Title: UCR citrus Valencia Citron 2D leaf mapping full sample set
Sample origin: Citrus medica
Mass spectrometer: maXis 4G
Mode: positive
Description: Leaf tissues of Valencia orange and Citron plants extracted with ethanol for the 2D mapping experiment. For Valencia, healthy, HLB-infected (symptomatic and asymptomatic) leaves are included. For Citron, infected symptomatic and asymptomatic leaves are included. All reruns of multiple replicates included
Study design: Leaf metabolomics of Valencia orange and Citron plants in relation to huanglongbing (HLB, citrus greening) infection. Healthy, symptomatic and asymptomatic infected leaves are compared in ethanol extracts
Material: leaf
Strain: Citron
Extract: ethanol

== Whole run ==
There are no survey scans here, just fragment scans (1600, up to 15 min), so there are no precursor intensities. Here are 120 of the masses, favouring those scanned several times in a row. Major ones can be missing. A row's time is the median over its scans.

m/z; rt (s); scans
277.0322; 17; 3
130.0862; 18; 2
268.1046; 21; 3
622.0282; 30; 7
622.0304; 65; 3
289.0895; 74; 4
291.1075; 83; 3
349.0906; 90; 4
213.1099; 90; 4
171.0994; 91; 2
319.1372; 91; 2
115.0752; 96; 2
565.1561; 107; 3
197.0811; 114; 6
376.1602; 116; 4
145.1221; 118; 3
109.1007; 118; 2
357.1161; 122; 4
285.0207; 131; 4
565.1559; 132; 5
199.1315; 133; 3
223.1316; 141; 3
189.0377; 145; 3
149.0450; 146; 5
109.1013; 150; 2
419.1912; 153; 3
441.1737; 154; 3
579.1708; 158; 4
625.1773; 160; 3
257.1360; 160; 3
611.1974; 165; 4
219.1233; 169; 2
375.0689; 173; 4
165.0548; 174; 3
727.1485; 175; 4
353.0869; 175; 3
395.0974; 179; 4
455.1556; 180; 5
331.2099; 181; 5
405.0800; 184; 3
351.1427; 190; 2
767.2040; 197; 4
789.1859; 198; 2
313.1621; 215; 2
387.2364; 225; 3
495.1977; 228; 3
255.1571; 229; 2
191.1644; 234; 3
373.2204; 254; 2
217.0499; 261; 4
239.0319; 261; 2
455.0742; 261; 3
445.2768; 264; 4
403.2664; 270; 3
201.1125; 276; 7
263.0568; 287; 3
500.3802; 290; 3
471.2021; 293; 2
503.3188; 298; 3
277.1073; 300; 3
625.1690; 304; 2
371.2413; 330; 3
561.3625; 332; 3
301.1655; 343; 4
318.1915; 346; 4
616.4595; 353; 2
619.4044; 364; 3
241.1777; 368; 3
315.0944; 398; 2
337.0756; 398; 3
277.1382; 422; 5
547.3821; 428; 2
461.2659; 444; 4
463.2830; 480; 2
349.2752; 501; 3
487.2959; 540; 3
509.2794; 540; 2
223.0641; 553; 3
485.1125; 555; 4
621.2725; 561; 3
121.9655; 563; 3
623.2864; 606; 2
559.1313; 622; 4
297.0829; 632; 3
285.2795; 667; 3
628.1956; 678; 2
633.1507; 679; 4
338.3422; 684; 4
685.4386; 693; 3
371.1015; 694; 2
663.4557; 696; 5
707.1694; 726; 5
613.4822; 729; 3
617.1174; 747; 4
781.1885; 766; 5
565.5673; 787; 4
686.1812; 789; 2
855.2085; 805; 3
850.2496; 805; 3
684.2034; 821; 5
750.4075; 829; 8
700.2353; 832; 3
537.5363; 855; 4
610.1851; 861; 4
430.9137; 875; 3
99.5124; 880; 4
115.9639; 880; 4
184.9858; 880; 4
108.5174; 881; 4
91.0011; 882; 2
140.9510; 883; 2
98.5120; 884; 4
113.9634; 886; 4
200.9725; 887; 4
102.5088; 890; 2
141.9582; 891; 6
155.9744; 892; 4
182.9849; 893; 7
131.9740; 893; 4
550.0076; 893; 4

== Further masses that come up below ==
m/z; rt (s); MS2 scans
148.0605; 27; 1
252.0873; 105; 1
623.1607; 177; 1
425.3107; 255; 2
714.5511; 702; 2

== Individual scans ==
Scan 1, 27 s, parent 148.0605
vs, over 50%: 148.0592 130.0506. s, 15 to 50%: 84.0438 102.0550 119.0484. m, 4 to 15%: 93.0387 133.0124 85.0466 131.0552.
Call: Likely glutamic acid, NC(CCC(=O)O)C(=O)O (C5H9NO4, [M+H]+). (p = 0.87). Class: Carboxylic acids and derivatives.
Structure candidates for C5H9NO4 [M+H]+, most likely first: glutamic acid, NC(CCC(=O)O)C(=O)O, p=87%; none of these, p=13%
Peak assignments: 148.0592: precursor; 130.0506: C5H8NO3+ loss of H2O; 102.0550: C4H8NO2+ loss of CH2O2; 84.0438: C4H6NO+ loss of CH2O2 + H2O

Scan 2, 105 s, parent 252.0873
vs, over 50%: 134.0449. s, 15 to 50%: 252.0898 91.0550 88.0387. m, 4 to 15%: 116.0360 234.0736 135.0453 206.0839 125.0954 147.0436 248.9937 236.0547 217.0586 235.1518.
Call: Likely Phenylacetylaspartic acid, O=C(O)CC(NC(=O)Cc1ccccc1)C(=O)O (C12H13NO5, [M+H]+). (p = 0.87).
Structure candidates for C12H13NO5 [M+H]+, most likely first: Phenylacetylaspartic acid, O=C(O)CC(NC(=O)Cc1ccccc1)C(=O)O, p=87%; none of these, p=13%
Peak assignments: 236.0547: C11H10NO5+ loss of CH4; 234.0736: C12H12NO4+ loss of H2O; 147.0436: C9H7O2+; 134.0449: C4H8NO4+ (*NC(CC(=O)O)C(=O)O); 91.0550: C7H7+ benzyl/tropylium; 88.0387: C3H6NO2+

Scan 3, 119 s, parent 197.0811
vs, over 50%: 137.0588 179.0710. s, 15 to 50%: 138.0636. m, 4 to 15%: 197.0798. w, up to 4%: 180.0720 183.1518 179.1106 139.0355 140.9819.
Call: Ion C10H13O4+, likely [M+H]+ of C10H12O4; structure open. (p = 0.98).
Structure candidates for C10H12O4 [M+H]+, most likely first: 4Hydroxy3MEthoxyPhenylPropionic acid, COc1cc(CCC(=O)O)ccc1O, p=30%; COc1ccc(CCC(=O)O)cc1O, p=7%; none of these, p=63%
Peak assignments: 197.0798: precursor; 179.0710: C10H11O3+ loss of H2O; 137.0588: C8H9O2+ loss of C2H4O2

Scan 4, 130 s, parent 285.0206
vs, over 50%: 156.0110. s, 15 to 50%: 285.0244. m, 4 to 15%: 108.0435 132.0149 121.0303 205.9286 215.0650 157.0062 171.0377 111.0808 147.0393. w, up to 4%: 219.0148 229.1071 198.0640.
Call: [M+H]+ of C10H9ClN4O2S; probably Sulfachloropyridazine, Nc1ccc(S(=O)(=O)Nc2ccc(Cl)nn2)cc1 or a near isomer. (p = 0.88). Class: Benzene and substituted derivatives.
Peak assignments: 157.0062: C5H5N2O2S+; 156.0110: C6H6NO2S+; 108.0435: C6H6NO+

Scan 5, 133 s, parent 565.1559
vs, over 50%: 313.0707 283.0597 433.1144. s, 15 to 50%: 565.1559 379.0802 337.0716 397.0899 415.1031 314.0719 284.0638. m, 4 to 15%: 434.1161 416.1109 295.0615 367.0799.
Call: Ion C26H29O14+, likely [M+H]+ of C26H28O14; structure open. (p = 0.92).
Structure candidates for C26H28O14 [M+H]+, most likely first: O=c1cc(-c2ccc(O)cc2)oc2c(C3OC(CO)C(O)C(O)C3OC3OCC(O)C(O)C3O)c(O)cc(O)c12, p=33%; Isovitexin 2''-O-arabinoside, O=c1cc(-c2ccc(O)cc2)oc2cc(O)c(C3OC(CO)C(O)C(O)C3OC3OCC(O)C(O)C3O)c(O)c12, p=13%; none of these, p=54%
Peak assignments: 565.1559: precursor; 433.1144: C21H21O10+; 415.1031: C21H19O9+; 397.0899: C21H17O8+; 367.0799: C20H15O7+; 337.0716: C19H13O6+; 313.0707: C17H13O6+; 295.0615: C17H11O5+; 283.0597: C16H11O5+

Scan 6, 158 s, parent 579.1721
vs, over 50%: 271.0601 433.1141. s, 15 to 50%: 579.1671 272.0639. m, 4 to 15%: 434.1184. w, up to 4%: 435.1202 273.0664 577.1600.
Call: Tentatively Isorhoifolin, CC1OC(OCC2OC(Oc3cc(O)c4c(=O)cc(-c5ccc(O)cc5)oc4c3)C(O)C(O)C2O)C(O)C(O)C1O or a related isomer (C27H30O14, [M+H]+). (p = 0.68).
Peak assignments: 433.1141: C21H21O10+; 271.0601: C15H11O5+

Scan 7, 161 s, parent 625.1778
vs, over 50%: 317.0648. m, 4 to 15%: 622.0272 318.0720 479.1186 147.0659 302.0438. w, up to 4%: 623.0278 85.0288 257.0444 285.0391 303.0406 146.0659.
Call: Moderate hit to isorhamnetin-3-O-rutinoside, COc1cc(-c2oc3cc(O)cc(O)c3c(=O)c2OC2OC(COC3OC(C)C(O)C(O)C3O)C(O)C(O)C2O)ccc1O; C28H32O16 as [M+H]+. The formula is firmer than the structure. The spectrum does not separate it from Isorhamnetin 3-O-neohesperidoside (COc1cc(-c2oc3cc(O)cc(O)c3c(=O)c2OC2OC(CO)C(O)C(O)C2OC2OC(C)C(O)C(O)C2O)ccc1O).
Peak assignments: 479.1186: C22H23O12+; 317.0648: C16H13O7+; 285.0391: C15H9O6+; 85.0288: C4H5O2+

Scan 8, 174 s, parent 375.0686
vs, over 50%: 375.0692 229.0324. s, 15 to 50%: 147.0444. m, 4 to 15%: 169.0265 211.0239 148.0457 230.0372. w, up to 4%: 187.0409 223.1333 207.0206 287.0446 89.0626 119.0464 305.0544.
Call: Ion C16H16NaO9+, likely [M+Na]+ of C16H16O9; structure open. (p = 0.97).
Structure candidates for C16H16O9 [M+Na]+, most likely first: COC(=O)C(CC(=O)O)C(OC(=O)C=Cc1ccc(O)cc1)C(=O)O (in silico), p=10%; COC(=O)CC(C(=O)O)C(OC(=O)C=Cc1ccc(O)cc1)C(=O)O, p=9%; none of these, p=81%
Peak assignments: 375.0692: precursor; 211.0239: C9H7O6+; 147.0444: C9H7O2+

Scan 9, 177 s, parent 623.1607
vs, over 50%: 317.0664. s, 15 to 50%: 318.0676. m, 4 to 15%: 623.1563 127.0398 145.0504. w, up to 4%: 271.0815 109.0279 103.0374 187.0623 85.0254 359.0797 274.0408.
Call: Tentatively COc1cc(-c2oc3cc(O)cc(O)c3c(=O)c2OC2OC(COC(=O)CC(C)(O)CC(=O)O)C(O)C(O)C2O)ccc1O or a related isomer (C28H30O16, [M+H]+). (p = 0.55).
Peak assignments: 623.1563: precursor; 317.0664: C16H13O7+; 145.0504: C6H9O4+; 127.0398: C6H7O3+

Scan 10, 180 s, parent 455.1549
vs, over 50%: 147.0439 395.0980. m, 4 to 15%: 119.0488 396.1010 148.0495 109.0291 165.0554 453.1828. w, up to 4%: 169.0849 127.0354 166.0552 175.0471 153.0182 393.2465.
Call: Ion C21H27O11+, likely [M+H]+ of C21H26O11; structure open. (p = 0.96).
Peak assignments: 395.0980: C18H19O10+ loss of C3H8O; 165.0554: C9H9O3+; 147.0439: C9H7O2+; 119.0488: C8H7O+; 109.0291: C6H5O2+

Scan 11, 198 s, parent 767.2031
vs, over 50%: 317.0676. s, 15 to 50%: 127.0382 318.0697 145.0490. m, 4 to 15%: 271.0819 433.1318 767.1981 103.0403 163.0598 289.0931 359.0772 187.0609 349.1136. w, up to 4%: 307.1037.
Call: Ion C34H39O20+, likely [M+H]+ of C34H38O20; structure open.

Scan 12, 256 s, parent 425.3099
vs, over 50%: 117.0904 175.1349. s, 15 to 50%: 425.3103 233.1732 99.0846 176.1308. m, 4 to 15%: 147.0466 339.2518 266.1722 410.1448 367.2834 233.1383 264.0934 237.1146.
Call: Likely PPG (7), CC(O)COC(C)COC(C)COC(C)COC(C)COC(C)COC(C)CO (C21H44O8, [M+H]+). (p = 0.83). Class: Organooxygen compounds.
Structure candidates for C21H44O8 [M+H]+, most likely first: PPG (7), CC(O)COC(C)COC(C)COC(C)COC(C)COC(C)COC(C)CO, p=83%; CC(O)COCC(C)OCC(C)OCC(C)OCC(C)OCC(C)OCC(C)O, p=6%; none of these, p=11%
Peak assignments: 425.3103: precursor; 339.2518: C20H35O4+; 233.1732: C12H25O4+; 233.1383: C11H21O5+; 117.0904: C6H13O2+

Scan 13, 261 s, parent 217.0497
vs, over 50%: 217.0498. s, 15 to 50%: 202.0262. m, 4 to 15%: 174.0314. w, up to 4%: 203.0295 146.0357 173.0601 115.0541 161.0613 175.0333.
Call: Level 2: Bergapten | C12H8O4 | [M+H]+ | c1cc(=O)oc2cc3occc3c(OC)c12.
Peak assignments: 217.0498: precursor; 173.0601: C11H9O2+ loss of CO2; 115.0541: C9H7+

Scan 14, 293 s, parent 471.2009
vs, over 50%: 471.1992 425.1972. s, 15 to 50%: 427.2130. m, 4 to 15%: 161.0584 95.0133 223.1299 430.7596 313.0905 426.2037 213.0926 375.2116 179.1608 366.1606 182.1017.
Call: [M+H]+ of C26H30O8; best candidate, uncertain: Limonin, CC1(C)OC2CC(=O)OCC23C1CC(=O)C1(C)C3CCC2(C)C(c3ccoc3)OC(=O)C3OC321. (p = 0.63).
Structure candidates for C26H30O8 [M+H]+, most likely first: Limonin, CC1(C)OC2CC(=O)OCC23C1CC(=O)C1(C)C3CCC2(C)C(c3ccoc3)OC(=O)C3OC321, p=63%; CC1(C)OC2CCC(=O)OC23C1CC(=O)C1(C)C3CCC2(C)C(c3ccoc3)OC(=O)C3OC321, p=11%; CC1(C)OC2CC(=O)OCC23C1C(=O)CC1(C)C3CCC2(C)C(c3ccoc3)OC(=O)C3OC321, p=7%; CC1(O)CC2CC(=O)OCC23C1CC(=O)C1(C)C3CCC2(C)C(c3ccoc3)OC(=O)C3OC321, p=5%; CC1(C)OC2CC(=O)OCC23C1CC(=O)C1(C)C3CCC2(C)C(c3ccco3)OC(=O)C3OC321, p=5%; none of these, p=9%
Peak assignments: 471.1992: precursor; 427.2130: C25H31O6+ loss of CO2; 425.1972: C25H29O6+ loss of CH2O2; 313.0905: C14H17O8+; 161.0584: C10H9O2+; 95.0133: C5H3O2+

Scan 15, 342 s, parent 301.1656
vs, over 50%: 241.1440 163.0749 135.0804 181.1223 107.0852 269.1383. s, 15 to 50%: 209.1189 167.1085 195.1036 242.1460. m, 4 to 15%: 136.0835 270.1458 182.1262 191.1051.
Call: Ion C15H25O6+, likely [M+H]+ of C15H24O6; structure open. (p = 0.97).
Peak assignments: 269.1383: C14H21O5+ loss of CH4O; 241.1440: C13H21O4+ loss of C2H4O2; 191.1051: C12H15O2+; 181.1223: C11H17O2+; 163.0749: C10H11O2+; 135.0804: C9H11O+; 107.0852: C8H11+

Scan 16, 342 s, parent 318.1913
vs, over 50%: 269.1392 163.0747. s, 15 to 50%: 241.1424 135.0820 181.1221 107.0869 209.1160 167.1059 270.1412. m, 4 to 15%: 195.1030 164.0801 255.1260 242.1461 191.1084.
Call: Elutes with scan 15, and the two masses fit one molecule, C15H24O6, as [M+H]+ there and [M+NH4]+ here. So this ion is probably C15H28NO6+.
Peak assignments: 269.1392: C14H21O5+; 241.1424: C13H21O4+ loss of C2H7NO2; 209.1160: C12H17O3+; 181.1221: C11H17O2+; 167.1059: C10H15O2+; 163.0747: C10H11O2+

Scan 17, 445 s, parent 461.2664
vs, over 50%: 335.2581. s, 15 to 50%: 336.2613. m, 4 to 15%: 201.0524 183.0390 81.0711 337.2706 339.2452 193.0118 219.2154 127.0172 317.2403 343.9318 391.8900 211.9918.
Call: Ion C23H42O7P+, likely [M+H]+ of C23H41O7P; structure open. (p = 0.83). Class: Glycerophospholipids.
Peak assignments: 337.2706: C21H37O3+; 335.2581: C21H35O3+

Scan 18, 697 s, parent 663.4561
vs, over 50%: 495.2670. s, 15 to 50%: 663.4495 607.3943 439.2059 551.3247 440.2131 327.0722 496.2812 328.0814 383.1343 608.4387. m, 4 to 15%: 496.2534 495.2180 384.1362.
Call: Ion C42H64O4P+, likely [M+H]+ of C42H63O4P; structure open. (p = 0.90).
Structure candidates for C42H63O4P [M+H]+, most likely first: Tris(2,4-di-tert-butylphenyl)phosphate, CC(C)(C)c1ccc(OP(=O)(Oc2ccc(C(C)(C)C)cc2C(C)(C)C)Oc2ccc(C(C)(C)C)cc2C(C)(C)C)c(C(C)(C)C)c1, p=22%; tris(2,6-ditert-butylphenyl) phosphate, CC(C)(C)c1cccc(C(C)(C)C)c1OP(=O)(Oc1c(C(C)(C)C)cccc1C(C)(C)C)Oc1c(C(C)(C)C)cccc1C(C)(C)C, p=5%; none of these, p=73%
Peak assignments: 663.4495: precursor; 607.3943: C38H56O4P+ loss of C4H8; 551.3247: C34H48O4P+; 495.2670: C30H40O4P+

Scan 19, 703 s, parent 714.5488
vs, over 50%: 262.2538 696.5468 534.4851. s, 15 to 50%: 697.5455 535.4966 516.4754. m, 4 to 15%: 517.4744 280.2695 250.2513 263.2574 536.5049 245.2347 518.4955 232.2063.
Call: A weak lead: HexCer 34:2;O3, C40H75NO9, [M+H]+. (p = 0.58).
Peak assignments: 536.5049: C34H66NO3+; 534.4851: C34H64NO3+; 518.4955: C34H64NO2+; 517.4744: C38H61+; 516.4754: C34H62NO2+; 262.2538: C18H32N+; 250.2513: C17H32N+; 232.2063: C16H26N+

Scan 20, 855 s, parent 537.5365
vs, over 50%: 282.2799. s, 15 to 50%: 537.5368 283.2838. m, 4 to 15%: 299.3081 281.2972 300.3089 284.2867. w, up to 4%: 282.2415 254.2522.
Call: Ion C34H69N2O2+, likely [M+H]+ of C34H68N2O2; structure open. This scan alone may not settle the call. (p = 0.93).
Structure candidates for C34H68N2O2 [M+H]+, most likely first: N-[2-(hexadecanoylamino)ethyl]hexadecanamide, CCCCCCCCCCCCCCCC(=O)NCCNC(=O)CCCCCCCCCCCCCCC, p=45%; none of these, p=55%
Peak assignments: 537.5368: precursor; 282.2799: C18H36NO+

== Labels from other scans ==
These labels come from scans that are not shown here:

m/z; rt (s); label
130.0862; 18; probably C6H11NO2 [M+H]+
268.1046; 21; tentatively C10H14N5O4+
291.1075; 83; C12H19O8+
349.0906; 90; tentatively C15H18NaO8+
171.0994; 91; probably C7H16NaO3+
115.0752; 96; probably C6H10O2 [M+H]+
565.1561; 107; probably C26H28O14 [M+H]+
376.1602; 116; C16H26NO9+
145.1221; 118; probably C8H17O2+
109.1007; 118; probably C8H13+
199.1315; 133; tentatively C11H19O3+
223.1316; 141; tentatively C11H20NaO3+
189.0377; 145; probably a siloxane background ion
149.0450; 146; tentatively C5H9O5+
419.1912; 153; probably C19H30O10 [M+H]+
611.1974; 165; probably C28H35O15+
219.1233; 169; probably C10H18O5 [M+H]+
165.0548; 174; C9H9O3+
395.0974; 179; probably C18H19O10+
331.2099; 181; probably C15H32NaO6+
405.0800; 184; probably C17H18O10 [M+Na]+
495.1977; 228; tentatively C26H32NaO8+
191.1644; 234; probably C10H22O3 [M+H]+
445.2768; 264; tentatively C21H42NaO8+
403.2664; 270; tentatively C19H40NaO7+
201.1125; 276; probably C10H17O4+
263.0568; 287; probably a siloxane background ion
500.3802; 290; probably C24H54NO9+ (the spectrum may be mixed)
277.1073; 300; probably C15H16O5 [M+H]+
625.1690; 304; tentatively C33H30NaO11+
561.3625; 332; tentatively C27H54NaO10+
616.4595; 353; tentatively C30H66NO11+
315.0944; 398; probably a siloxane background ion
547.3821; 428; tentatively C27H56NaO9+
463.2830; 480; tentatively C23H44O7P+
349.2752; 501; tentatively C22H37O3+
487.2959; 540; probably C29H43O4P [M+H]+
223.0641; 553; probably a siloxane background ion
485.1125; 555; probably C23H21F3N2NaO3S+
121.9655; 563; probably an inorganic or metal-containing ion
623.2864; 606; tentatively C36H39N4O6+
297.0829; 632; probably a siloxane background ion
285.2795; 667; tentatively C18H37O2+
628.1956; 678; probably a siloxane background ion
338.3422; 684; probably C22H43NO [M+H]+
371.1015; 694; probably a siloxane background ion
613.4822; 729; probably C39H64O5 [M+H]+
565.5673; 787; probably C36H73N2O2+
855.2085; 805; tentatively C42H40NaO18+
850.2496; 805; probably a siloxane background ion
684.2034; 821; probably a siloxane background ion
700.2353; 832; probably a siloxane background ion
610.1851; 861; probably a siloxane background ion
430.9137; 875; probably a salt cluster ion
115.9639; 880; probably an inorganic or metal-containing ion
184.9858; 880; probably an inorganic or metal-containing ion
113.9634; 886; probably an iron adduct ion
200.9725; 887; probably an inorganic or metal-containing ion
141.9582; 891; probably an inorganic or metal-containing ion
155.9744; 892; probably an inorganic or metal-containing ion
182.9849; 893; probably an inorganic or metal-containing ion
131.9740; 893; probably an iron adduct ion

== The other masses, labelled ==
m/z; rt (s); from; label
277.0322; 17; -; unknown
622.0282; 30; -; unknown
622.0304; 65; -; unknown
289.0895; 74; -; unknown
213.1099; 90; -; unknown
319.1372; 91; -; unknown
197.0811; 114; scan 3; probably C10H12O4 [M+H]+
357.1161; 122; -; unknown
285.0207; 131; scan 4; likely Sulfachloropyridazine or an isomer, C10H9ClN4O2S [M+H]+, often an added standard
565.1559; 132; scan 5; probably C26H28O14 [M+H]+
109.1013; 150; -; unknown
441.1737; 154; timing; probably [M+Na]+ of the molecule that gives 419.1912 (C19H30O10)
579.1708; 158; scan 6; tentatively Isorhoifolin or an isomer, C27H30O14 [M+H]+
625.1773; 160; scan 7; tentatively isorhamnetin-3-O-rutinoside or an isomer, C28H32O16 [M+H]+
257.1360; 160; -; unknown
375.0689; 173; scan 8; probably C16H16O9 [M+Na]+
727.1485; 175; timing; probably [2M+Na]+ of the molecule that gives 375.0689 (C16H16O9)
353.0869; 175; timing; probably [M+H]+ of the molecule that gives 375.0689 (C16H16O9)
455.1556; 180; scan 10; probably C21H26O11 [M+H]+
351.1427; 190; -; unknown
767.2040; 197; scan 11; probably C34H38O20 [M+H]+
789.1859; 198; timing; probably [M+Na]+ of the molecule that gives 767.2040 (C34H38O20)
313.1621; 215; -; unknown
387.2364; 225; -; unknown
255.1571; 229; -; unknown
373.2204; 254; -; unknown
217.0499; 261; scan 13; putatively Bergapten, C12H8O4 [M+H]+
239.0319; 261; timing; probably [M+Na]+ of the molecule that gives 217.0499 (putatively Bergapten)
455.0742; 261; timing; probably [2M+Na]+ of the molecule that gives 217.0499 (putatively Bergapten)
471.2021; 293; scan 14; tentatively Limonin, C26H30O8 [M+H]+
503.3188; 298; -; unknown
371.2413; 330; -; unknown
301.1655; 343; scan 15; probably C15H24O6 [M+H]+
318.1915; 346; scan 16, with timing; probably [M+NH4]+ of the molecule that gives 301.1655 (C15H24O6)
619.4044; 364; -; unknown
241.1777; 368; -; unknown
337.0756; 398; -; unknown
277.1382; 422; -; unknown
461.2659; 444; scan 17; probably C23H41O7P [M+H]+
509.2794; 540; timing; probably [M+Na]+ of the molecule that gives 487.2959 (C29H43O4P)
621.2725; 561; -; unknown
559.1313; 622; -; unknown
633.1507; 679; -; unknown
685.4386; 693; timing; probably [M+Na]+ of the molecule that gives 663.4557 (C42H63O4P)
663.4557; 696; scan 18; probably C42H63O4P [M+H]+
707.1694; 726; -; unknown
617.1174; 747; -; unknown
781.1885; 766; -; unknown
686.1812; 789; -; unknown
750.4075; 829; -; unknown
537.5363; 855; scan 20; probably C34H68N2O2 [M+H]+
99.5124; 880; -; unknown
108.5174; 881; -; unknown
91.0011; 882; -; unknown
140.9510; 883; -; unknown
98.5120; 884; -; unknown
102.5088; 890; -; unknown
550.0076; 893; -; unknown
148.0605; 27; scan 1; likely glutamic acid, C5H9NO4 [M+H]+
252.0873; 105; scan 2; likely Phenylacetylaspartic acid, C12H13NO5 [M+H]+
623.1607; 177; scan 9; tentatively COc1cc(-c2oc3cc(O)cc(O)c3c(=O)c2OC2OC(COC(=O)CC(C)(O)CC(=O)O)C(O)C(O)C2O)ccc1O or an isomer, C28H30O16 [M+H]+
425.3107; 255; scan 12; likely PPG (7), C21H44O8 [M+H]+, usually a lab contaminant
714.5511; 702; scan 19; tentatively HexCer 34:2;O3, C40H75NO9 [M+H]+

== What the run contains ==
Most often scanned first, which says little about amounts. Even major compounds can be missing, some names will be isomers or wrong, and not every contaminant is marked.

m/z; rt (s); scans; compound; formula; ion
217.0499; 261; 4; putatively Bergapten; C12H8O4; [M+H]+
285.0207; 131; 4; likely Sulfachloropyridazine or an isomer, often an added standard; C10H9ClN4O2S; [M+H]+
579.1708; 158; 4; tentatively Isorhoifolin or an isomer; C27H30O14; [M+H]+
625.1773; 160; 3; tentatively isorhamnetin-3-O-rutinoside or an isomer; C28H32O16; [M+H]+
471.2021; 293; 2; tentatively Limonin; C26H30O8; [M+H]+
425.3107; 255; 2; likely PPG (7), usually a lab contaminant; C21H44O8; [M+H]+
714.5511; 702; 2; tentatively HexCer 34:2;O3; C40H75NO9; [M+H]+
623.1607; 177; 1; tentatively COc1cc(-c2oc3cc(O)cc(O)c3c(=O)c2OC2OC(COC(=O)CC(C)(O)CC(=O)O)C(O)C(O)C2O)ccc1O or an isomer; C28H30O16; [M+H]+
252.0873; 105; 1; likely Phenylacetylaspartic acid; C12H13NO5; [M+H]+
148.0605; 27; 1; likely glutamic acid; C5H9NO4; [M+H]+